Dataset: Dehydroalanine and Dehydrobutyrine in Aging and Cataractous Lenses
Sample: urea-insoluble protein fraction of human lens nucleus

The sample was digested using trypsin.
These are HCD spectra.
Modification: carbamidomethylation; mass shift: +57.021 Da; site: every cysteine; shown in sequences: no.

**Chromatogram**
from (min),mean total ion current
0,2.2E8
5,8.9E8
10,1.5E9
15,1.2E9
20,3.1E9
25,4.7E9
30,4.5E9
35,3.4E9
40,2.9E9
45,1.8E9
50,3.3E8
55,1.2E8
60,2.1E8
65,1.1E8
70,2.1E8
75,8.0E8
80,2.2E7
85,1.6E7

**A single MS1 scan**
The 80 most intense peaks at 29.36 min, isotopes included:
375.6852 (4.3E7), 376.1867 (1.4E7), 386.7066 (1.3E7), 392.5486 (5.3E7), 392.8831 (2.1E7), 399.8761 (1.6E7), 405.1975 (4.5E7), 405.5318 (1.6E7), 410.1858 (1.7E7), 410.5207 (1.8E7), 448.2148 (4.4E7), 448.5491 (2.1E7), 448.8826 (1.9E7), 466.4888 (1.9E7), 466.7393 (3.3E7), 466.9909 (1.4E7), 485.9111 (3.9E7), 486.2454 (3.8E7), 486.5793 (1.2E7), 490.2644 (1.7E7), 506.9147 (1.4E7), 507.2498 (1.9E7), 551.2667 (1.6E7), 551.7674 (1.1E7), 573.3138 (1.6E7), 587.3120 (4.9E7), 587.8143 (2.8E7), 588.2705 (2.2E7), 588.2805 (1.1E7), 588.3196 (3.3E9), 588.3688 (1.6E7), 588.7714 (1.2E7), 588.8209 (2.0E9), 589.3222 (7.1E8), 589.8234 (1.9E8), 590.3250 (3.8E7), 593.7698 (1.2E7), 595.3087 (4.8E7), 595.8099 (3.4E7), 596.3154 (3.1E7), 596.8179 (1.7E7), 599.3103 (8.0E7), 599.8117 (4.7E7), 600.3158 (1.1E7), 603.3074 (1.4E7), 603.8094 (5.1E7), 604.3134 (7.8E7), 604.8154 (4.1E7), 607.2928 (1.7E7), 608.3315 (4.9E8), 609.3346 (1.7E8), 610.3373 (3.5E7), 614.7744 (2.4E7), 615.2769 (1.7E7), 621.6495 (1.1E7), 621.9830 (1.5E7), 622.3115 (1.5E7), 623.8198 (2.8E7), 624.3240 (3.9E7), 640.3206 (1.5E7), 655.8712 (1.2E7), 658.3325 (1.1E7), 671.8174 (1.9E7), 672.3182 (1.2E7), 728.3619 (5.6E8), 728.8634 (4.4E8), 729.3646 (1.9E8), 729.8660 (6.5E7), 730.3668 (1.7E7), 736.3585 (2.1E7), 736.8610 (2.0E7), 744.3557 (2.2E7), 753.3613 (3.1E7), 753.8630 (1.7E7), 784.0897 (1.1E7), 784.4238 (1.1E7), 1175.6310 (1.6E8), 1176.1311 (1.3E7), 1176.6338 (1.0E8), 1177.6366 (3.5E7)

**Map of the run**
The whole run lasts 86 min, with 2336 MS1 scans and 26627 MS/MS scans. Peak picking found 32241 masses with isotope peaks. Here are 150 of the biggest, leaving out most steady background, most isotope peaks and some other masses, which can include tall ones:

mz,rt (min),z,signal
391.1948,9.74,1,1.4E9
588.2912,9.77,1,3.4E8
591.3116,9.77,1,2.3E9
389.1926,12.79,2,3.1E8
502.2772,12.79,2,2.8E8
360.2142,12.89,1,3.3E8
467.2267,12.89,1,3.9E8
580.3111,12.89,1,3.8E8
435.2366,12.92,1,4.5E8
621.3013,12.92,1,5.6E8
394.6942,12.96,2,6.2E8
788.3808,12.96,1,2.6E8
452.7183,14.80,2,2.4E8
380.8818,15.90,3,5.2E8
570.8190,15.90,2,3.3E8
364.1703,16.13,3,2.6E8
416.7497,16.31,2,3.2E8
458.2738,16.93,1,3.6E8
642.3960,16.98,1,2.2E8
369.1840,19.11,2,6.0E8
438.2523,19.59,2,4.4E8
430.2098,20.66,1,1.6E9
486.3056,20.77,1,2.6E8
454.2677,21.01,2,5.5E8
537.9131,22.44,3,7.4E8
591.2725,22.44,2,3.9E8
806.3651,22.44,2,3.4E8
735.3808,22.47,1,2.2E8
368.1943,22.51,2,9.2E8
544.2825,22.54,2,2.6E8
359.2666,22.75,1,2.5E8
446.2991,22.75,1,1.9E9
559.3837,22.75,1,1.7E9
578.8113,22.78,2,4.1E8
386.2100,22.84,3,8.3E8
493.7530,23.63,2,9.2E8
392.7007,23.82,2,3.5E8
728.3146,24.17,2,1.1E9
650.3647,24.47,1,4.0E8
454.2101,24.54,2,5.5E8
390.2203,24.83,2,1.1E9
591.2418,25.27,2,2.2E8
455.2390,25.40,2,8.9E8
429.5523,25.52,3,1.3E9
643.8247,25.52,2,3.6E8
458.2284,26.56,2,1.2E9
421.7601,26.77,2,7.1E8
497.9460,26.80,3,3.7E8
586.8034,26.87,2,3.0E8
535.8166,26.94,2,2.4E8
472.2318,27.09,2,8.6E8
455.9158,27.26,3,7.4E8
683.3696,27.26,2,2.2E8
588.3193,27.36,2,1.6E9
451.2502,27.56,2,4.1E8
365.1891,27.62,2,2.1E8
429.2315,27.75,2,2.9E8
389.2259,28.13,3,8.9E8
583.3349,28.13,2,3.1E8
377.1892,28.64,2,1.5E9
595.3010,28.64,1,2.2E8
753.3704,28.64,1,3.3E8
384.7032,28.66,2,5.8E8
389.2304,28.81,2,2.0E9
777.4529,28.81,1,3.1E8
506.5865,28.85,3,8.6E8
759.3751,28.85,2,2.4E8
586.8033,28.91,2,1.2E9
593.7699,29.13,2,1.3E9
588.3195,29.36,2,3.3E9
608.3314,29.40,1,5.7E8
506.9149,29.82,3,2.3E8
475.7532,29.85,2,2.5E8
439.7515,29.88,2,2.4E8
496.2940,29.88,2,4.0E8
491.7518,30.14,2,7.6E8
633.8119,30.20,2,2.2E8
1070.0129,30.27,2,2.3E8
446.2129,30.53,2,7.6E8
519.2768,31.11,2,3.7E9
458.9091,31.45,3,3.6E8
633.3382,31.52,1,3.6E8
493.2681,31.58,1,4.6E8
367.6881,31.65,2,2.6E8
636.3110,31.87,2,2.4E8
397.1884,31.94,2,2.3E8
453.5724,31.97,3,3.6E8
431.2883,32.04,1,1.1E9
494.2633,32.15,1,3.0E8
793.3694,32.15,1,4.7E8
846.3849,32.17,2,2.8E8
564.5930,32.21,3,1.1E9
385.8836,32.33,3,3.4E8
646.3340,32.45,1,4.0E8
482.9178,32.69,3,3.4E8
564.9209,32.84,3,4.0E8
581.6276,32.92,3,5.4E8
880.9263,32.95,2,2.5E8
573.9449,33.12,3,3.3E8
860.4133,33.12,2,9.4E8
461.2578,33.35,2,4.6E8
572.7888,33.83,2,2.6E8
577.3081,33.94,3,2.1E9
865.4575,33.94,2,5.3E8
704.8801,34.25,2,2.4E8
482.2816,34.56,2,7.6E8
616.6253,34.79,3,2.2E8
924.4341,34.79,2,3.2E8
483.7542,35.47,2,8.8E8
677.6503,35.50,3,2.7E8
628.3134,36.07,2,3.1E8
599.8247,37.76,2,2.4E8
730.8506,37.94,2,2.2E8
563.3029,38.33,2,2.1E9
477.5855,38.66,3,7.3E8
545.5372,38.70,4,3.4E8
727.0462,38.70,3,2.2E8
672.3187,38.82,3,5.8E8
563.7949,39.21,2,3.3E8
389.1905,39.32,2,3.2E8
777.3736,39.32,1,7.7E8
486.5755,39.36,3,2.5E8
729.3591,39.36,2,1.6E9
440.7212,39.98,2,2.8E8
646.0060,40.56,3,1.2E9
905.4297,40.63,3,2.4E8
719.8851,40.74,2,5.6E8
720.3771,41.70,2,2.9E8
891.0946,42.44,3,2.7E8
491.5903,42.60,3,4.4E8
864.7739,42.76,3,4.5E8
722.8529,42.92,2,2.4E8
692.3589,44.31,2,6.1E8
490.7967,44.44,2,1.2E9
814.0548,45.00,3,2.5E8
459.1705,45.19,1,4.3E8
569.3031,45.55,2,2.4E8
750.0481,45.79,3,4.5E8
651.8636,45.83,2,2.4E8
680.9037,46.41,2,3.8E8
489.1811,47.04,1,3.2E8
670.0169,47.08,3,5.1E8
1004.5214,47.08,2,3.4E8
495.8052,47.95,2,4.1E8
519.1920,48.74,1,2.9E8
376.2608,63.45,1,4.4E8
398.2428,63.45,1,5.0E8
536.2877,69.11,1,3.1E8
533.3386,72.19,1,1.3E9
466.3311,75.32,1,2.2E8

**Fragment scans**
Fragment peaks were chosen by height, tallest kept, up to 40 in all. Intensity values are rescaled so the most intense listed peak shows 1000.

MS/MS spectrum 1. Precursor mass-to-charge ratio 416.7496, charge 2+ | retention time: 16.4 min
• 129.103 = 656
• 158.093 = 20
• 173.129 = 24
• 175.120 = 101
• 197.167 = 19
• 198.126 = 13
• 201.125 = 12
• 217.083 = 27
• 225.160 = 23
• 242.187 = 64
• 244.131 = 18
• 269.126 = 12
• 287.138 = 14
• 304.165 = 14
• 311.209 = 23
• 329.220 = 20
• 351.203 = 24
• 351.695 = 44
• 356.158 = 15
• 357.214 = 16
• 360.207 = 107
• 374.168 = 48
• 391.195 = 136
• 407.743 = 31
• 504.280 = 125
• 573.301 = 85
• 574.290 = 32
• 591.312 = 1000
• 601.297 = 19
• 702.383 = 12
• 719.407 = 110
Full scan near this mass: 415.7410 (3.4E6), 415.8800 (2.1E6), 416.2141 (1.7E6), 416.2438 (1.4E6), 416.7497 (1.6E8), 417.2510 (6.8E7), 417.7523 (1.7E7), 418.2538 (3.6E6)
What it could be:
#1 LKSISER, 0.99
Source protein: Lens fiber major intrinsic protein (MIP, P30301)
What each peak is:
- 158.093: y1-NH3
- 173.129: int. SI-CO
- 175.120: y1
- 201.125: int. SI
- 217.083: int. SE
- 225.160: b2-NH3
- 242.187: b2
- 244.131: y4-NH3^2
- 287.138: y2-NH3
- 304.165: y2
- 311.209: b3-H2O
- 329.220: b3
- 351.203: y6-H2O^2
- 351.695: y6-NH3^2
- 360.207: y6^2
- 374.168: y3-NH3
- 391.195: y3
- 407.743: prec-H2O^2
- 504.280: y4
- 573.301: y5-H2O
- 574.290: y5-NH3
- 591.312: y5
- 702.383: y6-NH3
- 719.407: y6

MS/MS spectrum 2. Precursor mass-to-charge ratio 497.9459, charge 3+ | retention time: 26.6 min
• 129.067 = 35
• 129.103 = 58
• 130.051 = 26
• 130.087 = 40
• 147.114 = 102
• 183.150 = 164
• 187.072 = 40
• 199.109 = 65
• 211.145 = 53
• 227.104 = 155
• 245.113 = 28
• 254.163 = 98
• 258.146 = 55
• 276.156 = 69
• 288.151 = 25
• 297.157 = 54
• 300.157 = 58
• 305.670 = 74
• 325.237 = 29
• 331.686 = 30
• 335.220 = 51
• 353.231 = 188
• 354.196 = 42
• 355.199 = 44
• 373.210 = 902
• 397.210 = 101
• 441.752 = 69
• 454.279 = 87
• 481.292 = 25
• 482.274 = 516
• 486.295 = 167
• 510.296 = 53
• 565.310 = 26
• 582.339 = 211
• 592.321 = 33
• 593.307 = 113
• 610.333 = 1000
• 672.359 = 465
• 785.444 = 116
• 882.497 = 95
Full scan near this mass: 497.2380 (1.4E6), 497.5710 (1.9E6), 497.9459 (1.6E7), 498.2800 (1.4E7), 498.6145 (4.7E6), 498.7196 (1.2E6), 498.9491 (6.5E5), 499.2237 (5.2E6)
What it could be:
#1 RPVEQPLGEIPEK, 0.99
Source protein: Gap junction alpha-8 protein (GJA8, P48165)
What each peak is:
- 129.103: y1-H2O
- 130.087: y1-NH3
- 147.114: y1
- 183.150: int. PL-CO
- 187.072: int. GE
- 199.109: int. PE-CO
- 211.145: int. PL
- 227.104: int. PE
- 254.163: b2
- 258.146: y2-H2O
- 276.156: y2
- 297.157: b5-NH3^2
- 300.157: int. LGE
- 305.670: b5^2
- 325.237: a3
- 335.220: b3-H2O
- 353.231: b3
- 354.196: b6^2
- 355.199: y3-H2O
- 373.210: y3
- 397.210: int. PLGE
- 441.752: y8^2
- 454.279: a4
- 482.274: b4
- 486.295: y4
- 510.296: int. PLGEI
- 582.339: a5
- 592.321: b5-H2O
- 593.307: b5-NH3
- 610.333: b5
- 672.359: y6
- 785.444: y7
- 882.497: y8

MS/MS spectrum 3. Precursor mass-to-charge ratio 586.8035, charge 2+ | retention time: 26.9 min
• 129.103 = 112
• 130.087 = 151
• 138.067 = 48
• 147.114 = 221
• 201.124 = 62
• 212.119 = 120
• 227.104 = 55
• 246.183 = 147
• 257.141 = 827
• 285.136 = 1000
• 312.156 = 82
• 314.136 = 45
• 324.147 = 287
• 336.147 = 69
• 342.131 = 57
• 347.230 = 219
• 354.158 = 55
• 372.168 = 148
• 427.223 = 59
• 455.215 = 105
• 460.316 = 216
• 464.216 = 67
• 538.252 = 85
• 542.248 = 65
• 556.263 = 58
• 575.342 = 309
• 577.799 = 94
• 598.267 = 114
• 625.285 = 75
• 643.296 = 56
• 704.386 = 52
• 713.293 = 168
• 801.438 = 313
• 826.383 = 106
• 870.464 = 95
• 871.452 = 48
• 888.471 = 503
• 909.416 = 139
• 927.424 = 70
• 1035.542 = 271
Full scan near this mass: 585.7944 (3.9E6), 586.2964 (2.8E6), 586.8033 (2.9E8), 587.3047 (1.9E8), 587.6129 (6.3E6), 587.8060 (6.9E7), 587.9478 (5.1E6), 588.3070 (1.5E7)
What it could be:
#1 HFSPEDLTVK, 0.99
Source protein: Alpha-crystallin A chain (CRYAA, P02489)
What each peak is:
- 129.103: y1-H2O
- 130.087: y1-NH3
- 147.114: y1
- 201.124: int. TV
- 227.104: int. PE
- 246.183: y2
- 257.141: a2
- 285.136: b2
- 314.136: int. SPE
- 342.131: int. PED
- 347.230: y3
- 354.158: b3-H2O
- 372.168: b3
- 455.215: b8-H2O^2
- 460.316: y4
- 464.216: b8^2
- 556.263: int. PEDLT
- 575.342: y5
- 577.799: prec-H2O^2
- 598.267: b5
- 704.386: y6
- 713.293: b6
- 801.438: y7
- 826.383: b7
- 870.464: y8-H2O
- 871.452: y8-NH3
- 888.471: y8
- 909.416: b8-H2O
- 927.424: b8
- 1035.542: y9

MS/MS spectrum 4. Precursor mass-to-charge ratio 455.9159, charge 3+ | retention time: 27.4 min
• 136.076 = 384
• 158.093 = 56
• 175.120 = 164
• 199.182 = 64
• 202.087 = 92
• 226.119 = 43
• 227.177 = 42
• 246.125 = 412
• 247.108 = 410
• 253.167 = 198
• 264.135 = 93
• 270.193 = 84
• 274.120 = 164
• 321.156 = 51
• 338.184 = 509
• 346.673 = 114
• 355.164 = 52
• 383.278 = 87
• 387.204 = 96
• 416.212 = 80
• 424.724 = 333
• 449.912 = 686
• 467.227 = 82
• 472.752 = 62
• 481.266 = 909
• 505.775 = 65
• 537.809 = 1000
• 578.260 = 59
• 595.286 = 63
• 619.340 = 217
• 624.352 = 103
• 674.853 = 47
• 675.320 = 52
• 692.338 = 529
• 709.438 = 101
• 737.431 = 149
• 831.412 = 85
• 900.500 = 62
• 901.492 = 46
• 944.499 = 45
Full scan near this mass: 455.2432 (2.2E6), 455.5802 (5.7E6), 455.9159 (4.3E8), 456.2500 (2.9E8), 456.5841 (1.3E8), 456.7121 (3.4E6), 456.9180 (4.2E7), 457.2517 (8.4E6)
What it could be:
#1 QYLLRPQEYR, 0.99
Source protein: Gamma-crystallin C (CRYGC, P07315)
What each peak is:
- 136.076: imm(Y)
- 158.093: y1-NH3
- 175.120: y1
- 199.182: int. LL-CO
- 226.119: int. PQ
- 227.177: int. LL
- 264.135: a2
- 270.193: int. LR
- 274.120: b2-H2O
- 321.156: y2-NH3
- 338.184: y2
- 346.673: y5^2
- 355.164: int. PQE
- 383.278: int. LLR
- 387.204: b3-H2O
- 416.212: y6-NH3^2
- 424.724: y6^2
- 449.912: prec-H2O^3
- 467.227: y3
- 472.752: y7-NH3^2
- 481.266: y7^2
- 505.775: b8-H2O^2
- 537.809: y8^2
- 578.260: y4-NH3
- 595.286: y4
- 619.340: y9^2
- 692.338: y5
- 831.412: y6-NH3
- 944.499: y7-NH3

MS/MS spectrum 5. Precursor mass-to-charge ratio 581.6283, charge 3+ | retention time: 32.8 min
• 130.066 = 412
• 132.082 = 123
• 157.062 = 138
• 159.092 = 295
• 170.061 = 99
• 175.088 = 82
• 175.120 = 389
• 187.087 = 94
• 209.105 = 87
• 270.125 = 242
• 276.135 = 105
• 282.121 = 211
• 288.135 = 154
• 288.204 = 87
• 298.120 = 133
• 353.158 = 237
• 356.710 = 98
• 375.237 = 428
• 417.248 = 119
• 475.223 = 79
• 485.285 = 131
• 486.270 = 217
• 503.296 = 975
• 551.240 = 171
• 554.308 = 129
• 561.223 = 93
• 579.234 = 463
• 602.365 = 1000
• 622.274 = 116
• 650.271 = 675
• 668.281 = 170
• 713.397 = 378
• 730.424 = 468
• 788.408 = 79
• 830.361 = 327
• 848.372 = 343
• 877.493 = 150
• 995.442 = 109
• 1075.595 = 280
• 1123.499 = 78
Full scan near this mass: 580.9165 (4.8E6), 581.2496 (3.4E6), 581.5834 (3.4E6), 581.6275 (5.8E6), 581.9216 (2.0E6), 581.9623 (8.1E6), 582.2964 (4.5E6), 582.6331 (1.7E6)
What it could be:
#1 EWGSHAPTFQVQSIR, 0.99
Source protein: Beta-crystallin A4 (CRYBA4, P53673)
What each peak is:
- 159.092: imm(W)
- 175.120: y1
- 209.105: int. HA
- 276.135: int. FQ
- 282.121: int. GSH
- 288.135: a2
- 288.204: y2
- 298.120: b2-H2O
- 353.158: int. GSHA
- 356.710: y6-H2O^2
- 375.237: y3
- 485.285: y4-H2O
- 486.270: y4-NH3
- 503.296: y4
- 579.234: b5-H2O
- 602.365: y5
- 650.271: b6-H2O
- 668.281: b6
- 713.397: y6-NH3
- 730.424: y6
- 848.372: b8-H2O
- 877.493: y7
- 995.442: b9-H2O
- 1075.595: y9
- 1123.499: b10-H2O

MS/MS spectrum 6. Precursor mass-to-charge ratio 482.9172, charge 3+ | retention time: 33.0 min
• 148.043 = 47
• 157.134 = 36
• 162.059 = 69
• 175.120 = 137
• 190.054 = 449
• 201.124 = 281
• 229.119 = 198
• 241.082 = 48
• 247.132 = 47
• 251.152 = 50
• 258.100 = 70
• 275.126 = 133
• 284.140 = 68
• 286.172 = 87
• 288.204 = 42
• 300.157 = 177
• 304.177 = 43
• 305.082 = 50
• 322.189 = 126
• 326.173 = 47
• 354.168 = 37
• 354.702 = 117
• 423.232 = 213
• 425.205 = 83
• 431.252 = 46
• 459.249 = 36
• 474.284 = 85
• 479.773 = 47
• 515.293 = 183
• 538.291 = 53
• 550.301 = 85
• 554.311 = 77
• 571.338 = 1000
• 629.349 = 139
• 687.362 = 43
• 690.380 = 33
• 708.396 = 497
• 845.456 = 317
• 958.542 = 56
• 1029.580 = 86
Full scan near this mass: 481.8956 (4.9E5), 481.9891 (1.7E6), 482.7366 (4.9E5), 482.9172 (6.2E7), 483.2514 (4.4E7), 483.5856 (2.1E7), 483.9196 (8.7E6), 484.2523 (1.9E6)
What it could be:
#1 (ac)-M(ox)DIAIHHPWIR, 0.99
Source protein: Alpha-crystallin B chain (CRYAB, P02511)
What each peak is:
- 162.059: a1
- 175.120: y1
- 190.054: b1
- 201.124: int. DI-CO
- 229.119: int. DI
- 241.082: b2-CH4SO
- 247.132: int. HH-CO
- 251.152: int. IH
- 275.126: int. HH
- 284.140: int. PW
- 286.172: y4^2
- 288.204: y2
- 300.157: int. DIA
- 305.082: b2
- 322.189: int. AIH
- 354.168: b3-CH4SO
- 354.702: y5^2
- 423.232: y6^2
- 425.205: b4-CH4SO
- 459.249: int. AIHH
- 474.284: y3
- 479.773: y7^2
- 515.293: y8^2
- 538.291: b5-CH4SO
- 554.311: y4-NH3
- 571.338: y4
- 629.349: y10^2
- 708.396: y5
- 845.456: y6
- 958.542: y7
- 1029.580: y8

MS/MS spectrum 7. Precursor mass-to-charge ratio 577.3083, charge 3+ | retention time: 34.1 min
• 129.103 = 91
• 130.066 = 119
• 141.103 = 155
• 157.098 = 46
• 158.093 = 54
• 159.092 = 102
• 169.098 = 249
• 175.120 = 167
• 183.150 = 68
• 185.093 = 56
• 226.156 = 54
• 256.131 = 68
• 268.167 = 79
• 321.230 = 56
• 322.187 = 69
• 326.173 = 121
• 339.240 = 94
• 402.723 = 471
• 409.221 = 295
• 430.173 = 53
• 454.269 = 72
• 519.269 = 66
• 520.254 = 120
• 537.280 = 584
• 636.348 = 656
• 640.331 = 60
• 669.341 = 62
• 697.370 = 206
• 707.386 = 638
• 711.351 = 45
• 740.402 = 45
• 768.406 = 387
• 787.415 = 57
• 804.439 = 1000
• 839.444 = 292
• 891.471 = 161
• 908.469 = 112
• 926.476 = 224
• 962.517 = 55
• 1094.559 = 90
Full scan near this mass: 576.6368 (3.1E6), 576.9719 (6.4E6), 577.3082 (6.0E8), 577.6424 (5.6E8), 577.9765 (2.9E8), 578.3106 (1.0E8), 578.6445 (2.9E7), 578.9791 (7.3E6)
What it could be:
#1 KPIDWGAASPAVQSFR, 0.99
Source protein: Gamma-crystallin S (CRYGS, P22914)
What each peak is:
- 141.103: int. PA-CO
- 157.098: int. SP-CO
- 158.093: y1-NH3
- 159.092: imm(W)
- 169.098: int. PA
- 175.120: y1
- 185.093: int. SP
- 226.156: b2
- 256.131: int. ASP
- 268.167: int. PAV
- 321.230: b3-H2O
- 322.187: y2
- 326.173: int. PID
- 339.240: b3
- 402.723: y7^2
- 409.221: y3
- 430.173: int. DWGA
- 454.269: b4
- 519.269: y4-H2O
- 520.254: y4-NH3
- 537.280: y4
- 636.348: y5
- 697.370: b6
- 707.386: y6
- 768.406: b7
- 787.415: y7-NH3
- 804.439: y7
- 839.444: b8
- 891.471: y8
- 908.469: b9-H2O
- 926.476: b9
- 962.517: y9
- 1094.559: b11

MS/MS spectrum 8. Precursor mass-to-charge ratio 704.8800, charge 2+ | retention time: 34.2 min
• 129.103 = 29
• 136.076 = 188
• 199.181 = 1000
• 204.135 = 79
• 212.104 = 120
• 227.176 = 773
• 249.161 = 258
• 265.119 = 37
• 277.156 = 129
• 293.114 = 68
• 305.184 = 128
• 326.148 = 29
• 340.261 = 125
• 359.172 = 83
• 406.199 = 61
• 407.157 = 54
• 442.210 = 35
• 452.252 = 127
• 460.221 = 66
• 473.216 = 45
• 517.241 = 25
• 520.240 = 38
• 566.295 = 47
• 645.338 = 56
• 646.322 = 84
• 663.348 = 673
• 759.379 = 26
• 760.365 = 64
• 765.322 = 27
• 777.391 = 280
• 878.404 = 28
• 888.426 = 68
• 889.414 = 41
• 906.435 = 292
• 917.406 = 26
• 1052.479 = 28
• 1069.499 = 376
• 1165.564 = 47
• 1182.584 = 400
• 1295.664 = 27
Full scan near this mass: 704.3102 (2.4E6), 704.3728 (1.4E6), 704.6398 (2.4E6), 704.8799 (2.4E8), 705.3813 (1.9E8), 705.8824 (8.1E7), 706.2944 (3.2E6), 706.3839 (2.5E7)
What it could be:
#1 IILYENPNFTGK, 0.99
Source protein: Beta-crystallin B2 (CRYBB2, P43320)
What each peak is:
- 129.103: y1-H2O
- 136.076: imm(Y)
- 199.181: a2
- 204.135: y2
- 212.104: int. NP
- 227.176: b2
- 249.161: int. LY-CO
- 265.119: int. YE-CO
- 277.156: int. LY
- 293.114: int. YE
- 305.184: y3
- 326.148: int. NPN
- 340.261: b3
- 359.172: int. PNF
- 406.199: int. LYE
- 407.157: int. YEN
- 452.252: y4
- 460.221: int. PNFT
- 473.216: int. NPNF
- 517.241: int. PNFTG
- 520.240: int. LYEN
- 566.295: y5
- 645.338: y6-H2O
- 646.322: y6-NH3
- 663.348: y6
- 759.379: y7-H2O
- 760.365: y7-NH3
- 777.391: y7
- 888.426: y8-H2O
- 889.414: y8-NH3
- 906.435: y8
- 1052.479: y9-NH3
- 1069.499: y9
- 1165.564: y10-NH3
- 1182.584: y10
- 1295.664: y11

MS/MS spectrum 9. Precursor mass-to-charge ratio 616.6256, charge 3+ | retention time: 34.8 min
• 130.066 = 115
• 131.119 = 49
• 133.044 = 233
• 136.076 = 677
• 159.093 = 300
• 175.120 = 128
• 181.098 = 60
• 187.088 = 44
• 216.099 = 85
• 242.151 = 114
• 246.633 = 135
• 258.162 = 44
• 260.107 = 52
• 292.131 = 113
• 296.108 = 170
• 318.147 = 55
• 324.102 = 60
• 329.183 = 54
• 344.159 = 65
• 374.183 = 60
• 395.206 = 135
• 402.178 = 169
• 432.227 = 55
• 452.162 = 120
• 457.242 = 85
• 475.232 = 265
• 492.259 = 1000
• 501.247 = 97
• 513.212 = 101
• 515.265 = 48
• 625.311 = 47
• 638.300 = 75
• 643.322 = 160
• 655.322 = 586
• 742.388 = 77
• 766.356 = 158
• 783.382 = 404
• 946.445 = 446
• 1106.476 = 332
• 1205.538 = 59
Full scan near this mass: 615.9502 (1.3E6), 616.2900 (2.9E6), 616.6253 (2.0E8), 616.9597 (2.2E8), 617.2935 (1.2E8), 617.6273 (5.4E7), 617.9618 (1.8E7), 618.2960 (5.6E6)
What it could be:
#1 IQSGAWVCYQYPGYR, 0.99
Source protein: Beta-crystallin A3 (CRYBA1, P05813)
What each peak is:
- 133.044: imm(C(cam))
- 136.076: imm(Y)
- 159.093: imm(W)
- 175.120: y1
- 216.099: int. QS
- 242.151: b2
- 246.633: y4^2
- 260.107: int. VC
- 292.131: int. YQ
- 296.108: int. CY-CO
- 318.147: int. YPG
- 324.102: int. CY
- 329.183: b3
- 344.159: int. QSGA
- 395.206: y3
- 402.178: int. SGAW
- 452.162: int. CYQ
- 457.242: b5
- 475.232: y4-NH3
- 492.259: y4
- 625.311: b6-H2O
- 638.300: y5-NH3
- 643.322: b6
- 655.322: y5
- 742.388: b7
- 766.356: y6-NH3
- 783.382: y6
- 946.445: y7
- 1106.476: y8
- 1205.538: y9

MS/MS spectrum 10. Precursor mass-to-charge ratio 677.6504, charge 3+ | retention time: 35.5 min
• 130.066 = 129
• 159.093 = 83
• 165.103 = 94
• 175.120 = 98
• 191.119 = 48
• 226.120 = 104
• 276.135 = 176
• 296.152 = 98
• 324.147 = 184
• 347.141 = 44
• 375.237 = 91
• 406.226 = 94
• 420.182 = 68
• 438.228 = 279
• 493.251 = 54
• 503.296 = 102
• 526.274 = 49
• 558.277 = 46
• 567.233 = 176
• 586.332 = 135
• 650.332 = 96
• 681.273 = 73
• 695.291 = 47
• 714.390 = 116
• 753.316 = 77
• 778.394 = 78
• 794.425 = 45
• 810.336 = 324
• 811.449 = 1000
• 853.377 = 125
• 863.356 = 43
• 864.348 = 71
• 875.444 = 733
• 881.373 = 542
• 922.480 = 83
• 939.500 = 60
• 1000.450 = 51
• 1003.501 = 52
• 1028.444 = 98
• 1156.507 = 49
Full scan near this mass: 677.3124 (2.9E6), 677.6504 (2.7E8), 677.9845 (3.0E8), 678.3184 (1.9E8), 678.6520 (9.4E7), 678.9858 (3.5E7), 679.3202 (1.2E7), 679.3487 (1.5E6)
What it could be:
#1 HWNEWGAFQPQM(ox)QSLR, 0.99
Source protein: Beta-crystallin B1 (CRYBB1, P53674)
What each peak is:
- 159.093: imm(W)
- 175.120: y1
- 226.120: int. QP
- 276.135: int. FQ
- 296.152: a2
- 324.147: b2
- 375.237: y3
- 406.226: y7-CH4SO^2
- 420.182: b3-H2O
- 438.228: y7^2
- 493.251: y8-H2O^2
- 503.296: y4
- 567.233: b4
- 586.332: y5-CH4SO
- 650.332: y5
- 714.390: y6-CH4SO
- 753.316: b5
- 778.394: y6
- 810.336: b6
- 811.449: y7-CH4SO
- 853.377: a7
- 863.356: b7-H2O
- 864.348: b7-NH3
- 875.444: y7
- 881.373: b7
- 939.500: y8-CH4SO
- 1000.450: a8
- 1003.501: y8
- 1028.444: b8
- 1156.507: b9

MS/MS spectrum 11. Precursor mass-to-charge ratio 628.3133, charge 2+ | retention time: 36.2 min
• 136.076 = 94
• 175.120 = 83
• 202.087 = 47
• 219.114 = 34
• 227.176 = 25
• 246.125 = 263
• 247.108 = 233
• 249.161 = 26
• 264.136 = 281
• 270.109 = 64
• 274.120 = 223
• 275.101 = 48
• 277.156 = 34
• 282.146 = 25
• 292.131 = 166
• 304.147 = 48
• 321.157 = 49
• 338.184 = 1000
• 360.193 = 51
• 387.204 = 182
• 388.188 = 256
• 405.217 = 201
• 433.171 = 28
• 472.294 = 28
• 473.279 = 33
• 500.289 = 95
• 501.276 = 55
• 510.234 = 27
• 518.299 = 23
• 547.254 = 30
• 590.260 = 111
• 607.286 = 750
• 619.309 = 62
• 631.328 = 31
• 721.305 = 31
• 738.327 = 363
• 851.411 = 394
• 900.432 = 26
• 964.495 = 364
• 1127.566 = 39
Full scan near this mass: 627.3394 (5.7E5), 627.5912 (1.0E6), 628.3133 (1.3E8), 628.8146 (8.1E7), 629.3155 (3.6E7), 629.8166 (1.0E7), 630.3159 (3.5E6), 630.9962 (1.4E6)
What it could be:
#1 QYLLMPGDYR, 0.99
Source protein: Gamma-crystallin D (CRYGD, P07320)
What each peak is:
- 136.076: imm(Y)
- 175.120: y1
- 227.176: int. LL
- 249.161: int. YL-CO
- 264.136: a2
- 270.109: int. PGD
- 274.120: b2-H2O
- 275.101: b2-NH3
- 277.156: int. YL
- 292.131: b2
- 304.147: y5^2
- 321.157: y2-NH3
- 338.184: y2
- 387.204: b3-H2O
- 388.188: b3-NH3
- 405.217: b3
- 433.171: int. PGDY
- 500.289: b4-H2O
- 501.276: b4-NH3
- 510.234: y4
- 518.299: b4
- 590.260: y5-NH3
- 607.286: y5
- 619.309: prec-H2O^2
- 631.328: b5-H2O
- 721.305: y6-NH3
- 738.327: y6
- 851.411: y7
- 900.432: b8-H2O
- 964.495: y8
- 1127.566: y9

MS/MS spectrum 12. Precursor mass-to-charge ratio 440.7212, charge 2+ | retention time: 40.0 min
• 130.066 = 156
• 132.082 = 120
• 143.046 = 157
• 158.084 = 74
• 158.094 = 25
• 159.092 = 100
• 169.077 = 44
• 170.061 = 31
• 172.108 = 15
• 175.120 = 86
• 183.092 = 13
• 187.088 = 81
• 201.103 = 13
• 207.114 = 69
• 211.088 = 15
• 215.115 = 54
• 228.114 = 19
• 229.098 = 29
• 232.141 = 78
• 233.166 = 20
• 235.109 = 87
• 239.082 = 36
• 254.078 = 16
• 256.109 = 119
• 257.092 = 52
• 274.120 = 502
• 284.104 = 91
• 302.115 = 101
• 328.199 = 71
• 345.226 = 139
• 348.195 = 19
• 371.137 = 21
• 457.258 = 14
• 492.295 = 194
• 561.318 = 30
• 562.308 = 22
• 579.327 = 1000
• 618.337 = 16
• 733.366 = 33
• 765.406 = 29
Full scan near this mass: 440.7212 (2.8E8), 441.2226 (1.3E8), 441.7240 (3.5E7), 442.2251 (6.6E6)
What it could be:
#1 DWSFLGR, 0.99
Source protein: Gap junction alpha-3 protein (GJA3, Q9Y6H8)
What each peak is:
- 158.094: y1-NH3
- 159.092: imm(W)
- 175.120: y1
- 207.114: int. SF-CO
- 215.115: y2-NH3
- 232.141: y2
- 235.109: int. SF
- 274.120: a2
- 284.104: b2-H2O
- 302.115: b2
- 328.199: y3-NH3
- 345.226: y3
- 348.195: int. SFL
- 371.137: b3-H2O
- 492.295: y4
- 561.318: y5-H2O
- 579.327: y5
- 765.406: y6

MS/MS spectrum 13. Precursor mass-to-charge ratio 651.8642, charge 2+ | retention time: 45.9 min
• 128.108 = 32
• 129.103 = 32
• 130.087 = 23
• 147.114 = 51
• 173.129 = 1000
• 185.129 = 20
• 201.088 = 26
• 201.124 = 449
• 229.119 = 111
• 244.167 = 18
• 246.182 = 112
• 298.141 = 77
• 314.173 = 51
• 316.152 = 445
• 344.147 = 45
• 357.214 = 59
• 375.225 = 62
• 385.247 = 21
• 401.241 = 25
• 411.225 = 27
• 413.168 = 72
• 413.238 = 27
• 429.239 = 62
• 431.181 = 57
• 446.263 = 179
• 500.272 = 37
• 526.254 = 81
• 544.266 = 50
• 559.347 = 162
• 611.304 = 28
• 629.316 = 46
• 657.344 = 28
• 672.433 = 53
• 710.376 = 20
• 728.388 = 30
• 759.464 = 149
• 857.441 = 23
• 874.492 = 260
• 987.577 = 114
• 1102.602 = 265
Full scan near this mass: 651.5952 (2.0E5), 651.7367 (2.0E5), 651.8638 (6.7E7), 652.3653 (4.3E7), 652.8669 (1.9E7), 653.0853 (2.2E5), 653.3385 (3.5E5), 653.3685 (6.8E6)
What it could be:
#1 SLDLDSIIAEVK, 0.99
Source protein: Keratin, type II cytoskeletal 1 (KRT1, P04264) (or a close relative), a common contaminant
What each peak is:
- 129.103: y1-H2O
- 130.087: y1-NH3
- 147.114: y1
- 173.129: a2
- 185.129: int. IA
- 201.088: int. AE
- 201.124: b2
- 229.119: int. LD
- 246.182: y2
- 298.141: b3-H2O
- 314.173: int. IAE
- 316.152: b3
- 344.147: int. DLD
- 357.214: y3-H2O
- 375.225: y3
- 385.247: int. SIIA
- 401.241: a4
- 411.225: b4-H2O
- 413.238: int. IAEV
- 429.239: b4
- 431.181: int. DLDS
- 446.263: y4
- 526.254: b5-H2O
- 544.266: b5
- 559.347: y5
- 672.433: y6
- 759.464: y7
- 874.492: y8
- 987.577: y9
- 1102.602: y10

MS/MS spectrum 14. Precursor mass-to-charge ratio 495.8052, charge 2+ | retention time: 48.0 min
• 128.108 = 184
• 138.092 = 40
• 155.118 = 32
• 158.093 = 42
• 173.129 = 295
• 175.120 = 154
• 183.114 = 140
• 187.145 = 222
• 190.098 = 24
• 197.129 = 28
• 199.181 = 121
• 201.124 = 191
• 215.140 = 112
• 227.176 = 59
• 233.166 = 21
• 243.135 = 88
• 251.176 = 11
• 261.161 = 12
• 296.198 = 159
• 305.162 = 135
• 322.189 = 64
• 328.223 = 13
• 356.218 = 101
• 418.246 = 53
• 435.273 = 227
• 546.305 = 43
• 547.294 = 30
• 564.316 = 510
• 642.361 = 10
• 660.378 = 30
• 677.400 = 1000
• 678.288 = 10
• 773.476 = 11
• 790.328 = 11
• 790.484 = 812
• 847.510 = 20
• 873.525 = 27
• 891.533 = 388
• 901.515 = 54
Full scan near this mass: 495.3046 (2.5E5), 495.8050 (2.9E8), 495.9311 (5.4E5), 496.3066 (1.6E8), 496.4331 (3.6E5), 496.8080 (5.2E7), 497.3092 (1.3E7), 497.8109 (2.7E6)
What it could be:
#1 VTILELFR, 0.99
Source protein: Solute carrier family 2, facilitated glucose transporter member 1 (SLC2A1, P11166)
What each peak is:
- 158.093: y1-NH3
- 173.129: a2
- 175.120: y1
- 183.114: b2-H2O
- 187.145: int. TI-CO
- 197.129: int. TI-H2O
- 199.181: int. IL-CO
- 201.124: b2
- 215.140: int. TI
- 227.176: int. IL
- 233.166: int. LF-CO
- 243.135: int. LE
- 261.161: int. LF
- 296.198: b3-H2O
- 305.162: y2-NH3
- 322.189: y2
- 328.223: int. TIL
- 356.218: int. ILE
- 418.246: y3-NH3
- 435.273: y3
- 546.305: y4-H2O
- 547.294: y4-NH3
- 564.316: y4
- 660.378: y5-NH3
- 677.400: y5
- 790.484: y6
- 873.525: y7-H2O
- 891.533: y7

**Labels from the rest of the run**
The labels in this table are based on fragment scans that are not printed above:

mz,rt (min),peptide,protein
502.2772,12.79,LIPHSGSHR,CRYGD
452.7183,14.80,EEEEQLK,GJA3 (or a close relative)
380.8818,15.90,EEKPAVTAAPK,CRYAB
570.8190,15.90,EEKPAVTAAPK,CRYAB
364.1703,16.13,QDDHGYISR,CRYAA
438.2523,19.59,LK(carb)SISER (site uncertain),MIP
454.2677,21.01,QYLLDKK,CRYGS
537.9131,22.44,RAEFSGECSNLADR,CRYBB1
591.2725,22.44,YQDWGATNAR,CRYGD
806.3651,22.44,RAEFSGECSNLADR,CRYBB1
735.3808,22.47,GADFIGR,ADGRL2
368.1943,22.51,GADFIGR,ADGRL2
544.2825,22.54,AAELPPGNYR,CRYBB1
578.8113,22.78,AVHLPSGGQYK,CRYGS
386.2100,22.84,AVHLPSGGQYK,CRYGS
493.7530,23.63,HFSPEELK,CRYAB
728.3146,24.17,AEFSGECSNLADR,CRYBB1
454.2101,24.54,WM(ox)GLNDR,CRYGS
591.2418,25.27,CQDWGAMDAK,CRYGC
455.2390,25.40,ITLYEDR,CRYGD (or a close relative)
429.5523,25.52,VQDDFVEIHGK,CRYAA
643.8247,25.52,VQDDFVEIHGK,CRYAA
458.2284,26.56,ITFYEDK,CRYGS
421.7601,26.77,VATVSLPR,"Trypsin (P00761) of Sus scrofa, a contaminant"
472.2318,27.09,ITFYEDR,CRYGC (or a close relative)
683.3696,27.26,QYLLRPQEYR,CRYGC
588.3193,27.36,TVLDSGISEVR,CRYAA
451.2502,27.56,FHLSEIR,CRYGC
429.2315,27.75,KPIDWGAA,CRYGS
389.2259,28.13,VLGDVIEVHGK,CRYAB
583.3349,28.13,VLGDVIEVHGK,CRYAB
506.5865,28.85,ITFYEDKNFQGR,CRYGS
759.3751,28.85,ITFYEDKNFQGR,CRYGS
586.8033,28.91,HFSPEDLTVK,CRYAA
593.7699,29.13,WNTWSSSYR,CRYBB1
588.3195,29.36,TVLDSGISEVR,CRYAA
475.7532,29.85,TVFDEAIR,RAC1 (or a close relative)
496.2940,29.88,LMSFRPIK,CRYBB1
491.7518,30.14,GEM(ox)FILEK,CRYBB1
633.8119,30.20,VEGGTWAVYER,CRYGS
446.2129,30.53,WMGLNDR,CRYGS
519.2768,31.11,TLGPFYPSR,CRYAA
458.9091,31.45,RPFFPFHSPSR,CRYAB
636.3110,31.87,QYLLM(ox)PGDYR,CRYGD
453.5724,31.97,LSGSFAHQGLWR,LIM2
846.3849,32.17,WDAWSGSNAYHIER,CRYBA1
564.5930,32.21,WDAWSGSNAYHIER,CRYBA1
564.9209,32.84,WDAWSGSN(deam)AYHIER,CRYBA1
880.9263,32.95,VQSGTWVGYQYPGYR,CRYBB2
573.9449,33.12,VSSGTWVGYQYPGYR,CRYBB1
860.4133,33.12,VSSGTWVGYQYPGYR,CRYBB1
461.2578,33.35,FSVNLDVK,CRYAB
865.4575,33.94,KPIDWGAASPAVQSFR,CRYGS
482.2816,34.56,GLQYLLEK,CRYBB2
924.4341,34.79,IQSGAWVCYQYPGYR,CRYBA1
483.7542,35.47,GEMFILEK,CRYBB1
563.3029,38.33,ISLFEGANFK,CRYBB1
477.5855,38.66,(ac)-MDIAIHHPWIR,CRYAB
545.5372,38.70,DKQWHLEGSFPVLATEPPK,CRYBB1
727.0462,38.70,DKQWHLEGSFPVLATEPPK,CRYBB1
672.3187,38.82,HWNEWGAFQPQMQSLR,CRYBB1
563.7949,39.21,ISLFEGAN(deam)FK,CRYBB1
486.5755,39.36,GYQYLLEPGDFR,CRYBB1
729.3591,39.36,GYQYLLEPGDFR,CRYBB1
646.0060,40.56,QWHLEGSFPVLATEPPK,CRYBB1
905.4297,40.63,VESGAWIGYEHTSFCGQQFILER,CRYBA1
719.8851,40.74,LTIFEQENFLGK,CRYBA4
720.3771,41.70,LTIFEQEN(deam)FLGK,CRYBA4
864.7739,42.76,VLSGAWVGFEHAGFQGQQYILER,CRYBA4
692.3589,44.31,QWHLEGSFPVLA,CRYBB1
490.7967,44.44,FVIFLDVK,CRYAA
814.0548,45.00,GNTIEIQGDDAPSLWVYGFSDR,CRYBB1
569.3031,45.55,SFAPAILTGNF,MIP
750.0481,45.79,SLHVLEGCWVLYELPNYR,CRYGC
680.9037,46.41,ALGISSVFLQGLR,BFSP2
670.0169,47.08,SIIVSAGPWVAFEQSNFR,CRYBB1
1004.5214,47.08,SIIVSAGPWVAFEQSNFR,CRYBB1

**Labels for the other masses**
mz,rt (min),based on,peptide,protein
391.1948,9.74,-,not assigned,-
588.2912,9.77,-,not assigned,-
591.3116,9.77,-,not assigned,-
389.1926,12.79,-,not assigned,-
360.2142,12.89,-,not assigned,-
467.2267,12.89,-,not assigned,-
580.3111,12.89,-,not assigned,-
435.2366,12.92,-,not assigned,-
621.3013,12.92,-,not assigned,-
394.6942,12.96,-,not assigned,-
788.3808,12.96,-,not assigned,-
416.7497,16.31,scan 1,LKSISER,MIP
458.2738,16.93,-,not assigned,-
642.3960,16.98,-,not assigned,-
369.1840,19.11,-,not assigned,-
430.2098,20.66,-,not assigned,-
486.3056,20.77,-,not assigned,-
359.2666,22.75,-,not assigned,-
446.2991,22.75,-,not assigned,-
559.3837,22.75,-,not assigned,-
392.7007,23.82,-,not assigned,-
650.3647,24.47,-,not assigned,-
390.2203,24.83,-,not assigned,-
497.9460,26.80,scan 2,RPVEQPLGEIPEK,GJA8
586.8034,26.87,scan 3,HFSPEDLTVK,CRYAA
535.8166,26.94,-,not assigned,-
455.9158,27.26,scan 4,QYLLRPQEYR,CRYGC
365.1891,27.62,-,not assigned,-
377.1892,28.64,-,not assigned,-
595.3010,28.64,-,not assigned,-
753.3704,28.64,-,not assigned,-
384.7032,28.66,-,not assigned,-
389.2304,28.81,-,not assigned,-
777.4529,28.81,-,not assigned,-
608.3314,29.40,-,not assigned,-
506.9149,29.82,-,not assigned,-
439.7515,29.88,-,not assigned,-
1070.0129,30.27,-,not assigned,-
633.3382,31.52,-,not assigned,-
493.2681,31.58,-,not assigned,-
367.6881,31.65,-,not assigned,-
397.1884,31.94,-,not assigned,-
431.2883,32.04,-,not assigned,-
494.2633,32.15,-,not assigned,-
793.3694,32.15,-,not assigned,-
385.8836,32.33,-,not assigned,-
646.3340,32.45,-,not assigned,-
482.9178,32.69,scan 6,(ac)-M(ox)DIAIHHPWIR,CRYAB
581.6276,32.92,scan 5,EWGSHAPTFQVQSIR,CRYBA4
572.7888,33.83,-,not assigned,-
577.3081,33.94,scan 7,KPIDWGAASPAVQSFR,CRYGS
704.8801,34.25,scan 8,IILYENPNFTGK,CRYBB2
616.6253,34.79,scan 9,IQSGAWVCYQYPGYR,CRYBA1
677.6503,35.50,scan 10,HWNEWGAFQPQM(ox)QSLR,CRYBB1
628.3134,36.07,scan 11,QYLLMPGDYR,CRYGD
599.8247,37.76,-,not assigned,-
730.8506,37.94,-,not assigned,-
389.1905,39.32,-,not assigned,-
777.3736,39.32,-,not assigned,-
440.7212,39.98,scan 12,DWSFLGR,GJA3
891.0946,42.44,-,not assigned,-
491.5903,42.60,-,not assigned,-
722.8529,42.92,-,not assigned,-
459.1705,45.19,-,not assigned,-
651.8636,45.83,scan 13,SLDLDSIIAEVK,"KRT1 (or a close relative), a contaminant"
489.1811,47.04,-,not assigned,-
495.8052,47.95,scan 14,VTILELFR,SLC2A1
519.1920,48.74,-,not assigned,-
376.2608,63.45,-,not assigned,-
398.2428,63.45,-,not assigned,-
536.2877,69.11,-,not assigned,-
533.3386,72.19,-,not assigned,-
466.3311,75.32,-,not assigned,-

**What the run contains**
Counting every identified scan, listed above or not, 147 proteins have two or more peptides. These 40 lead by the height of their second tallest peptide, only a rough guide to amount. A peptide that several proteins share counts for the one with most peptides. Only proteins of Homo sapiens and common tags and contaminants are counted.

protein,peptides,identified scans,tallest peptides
"Alpha-crystallin A chain (CRYAA, P02489)",68,751,3.7E9 3.3E9 1.3E9
"Beta-crystallin B1 (CRYBB1, P53674)",80,872,2.4E9 2.1E9 1.6E9
"Gamma-crystallin S (CRYGS, P22914)",45,369,2.1E9 1.2E9 8.6E8
"Beta-crystallin A3 (CRYBA1, P05813)",37,372,1.4E9 1.1E9 9.8E8
"Alpha-crystallin B chain (CRYAB, P02511)",66,548,9.2E8 8.9E8 7.3E8
"Gamma-crystallin C (CRYGC, P07315)",27,214,8.6E8 7.4E8 4.5E8
"Beta-crystallin A4 (CRYBA4, P53673)",33,277,5.6E8 5.4E8 4.5E8
"Gamma-crystallin D (CRYGD, P07320)",22,152,8.9E8 3.9E8 3.1E8
"Beta-crystallin B2 (CRYBB2, P43320)",27,109,7.6E8 2.5E8 2.4E8
"Lens fiber major intrinsic protein (MIP, P30301)",10,69,4.4E8 2.4E8 2.1E8
"Gap junction alpha-3 protein (GJA3, Q9Y6H8)",12,63,2.8E8 2.4E8 1.9E8
"Keratin, type II cytoskeletal 1 (KRT1, P04264), a common contaminant",44,135,2.4E8 1.7E8 1.5E8
"Gap junction alpha-8 protein (GJA8, P48165)",27,80,3.7E8 1.6E8 1.1E8
"Gamma-crystallin B (CRYGB, P07316)",8,30,1.6E8 1.5E8 5.8E7
"Lens fiber membrane intrinsic protein (LIM2, P55344)",9,38,3.6E8 1.2E8 3.4E7
"Solute carrier family 2, facilitated glucose transporter member 1 (SLC2A1, P11166)",8,42,4.1E8 1.1E8 5.5E7
"Aldehyde dehydrogenase 1A1 (ALDH1A1, P00352)",30,87,1.4E8 9.7E7 8.9E7
"Lactase-like protein (LCTL, Q6UWM7)",24,75,1.5E8 9.7E7 7.7E7
"Ras-related C3 botulinum toxin substrate 1 (RAC1, P63000)",9,36,2.5E8 9.7E7 5.3E7
"Phakinin (BFSP2, Q13515)",24,80,3.8E8 9.3E7 6.0E7
"Carbonyl reductase [NADPH] 1 (CBR1, P16152)",19,63,1.2E8 8.7E7 5.3E7
"Keratin, type I cytoskeletal 9 (KRT9, P35527), a common contaminant",33,97,1.1E8 8.4E7 8.3E7
"Filensin (BFSP1, Q12934)",31,109,1.4E8 7.9E7 7.3E7
"Actin, cytoplasmic 2 (ACTG1, P63261) (or a close relative)",13,35,1.1E8 7.3E7 4.4E7
"Keratin, type I cytoskeletal 10 (KRT10, P13645), a common contaminant",31,80,8.6E7 6.5E7 4.8E7
"Phosphoglycerate kinase 1 (PGK1, P00558)",17,49,1.1E8 6.2E7 3.1E7
"Limbic system-associated membrane protein (LSAMP, Q13449)",11,23,5.6E7 5.1E7 1.5E7
"Betaine--homocysteine S-methyltransferase 1 (BHMT, Q93088)",10,20,4.9E7 4.3E7 2.1E7
"Beta-crystallin B3 (CRYBB3, P26998)",8,26,4.8E7 3.7E7 2.1E7
"Fatty acid-binding protein 5 (FABP5, Q01469)",7,13,4.0E7 3.4E7 1.7E7
"Peroxiredoxin-6 (PRDX6, P30041)",13,46,7.4E7 3.2E7 2.4E7
"Ubiquitin carboxyl-terminal hydrolase isozyme L1 (UCHL1, P09936)",7,15,6.4E7 3.0E7 1.3E7
"Keratin, type II cytoskeletal 2 epidermal (KRT2, P35908), a common contaminant",20,30,5.6E7 2.7E7 2.2E7
"Bargin (BARGIN, Q6ZT62) (or a close relative)",2,6,3.3E7 2.7E7
"Glyceraldehyde-3-phosphate dehydrogenase (GAPDH, P04406)",8,34,2.4E7 2.2E7 2.0E7
"Parkinson disease protein 7 (PARK7, Q99497)",15,27,3.0E7 2.1E7 2.0E7
"Lengsin (LGSN, Q5TDP6)",6,13,2.9E7 2.1E7 1.1E7
"Spectrin alpha chain, non-erythrocytic 1 (SPTAN1, Q13813)",27,36,2.0E7 2.0E7 1.6E7
"Neuronal cell adhesion molecule (NRCAM, Q92823)",17,19,2.6E7 1.9E7 1.8E7
"Carbonic anhydrase 14 (CA14, Q9ULX7)",5,11,2.2E7 1.9E7 6.9E6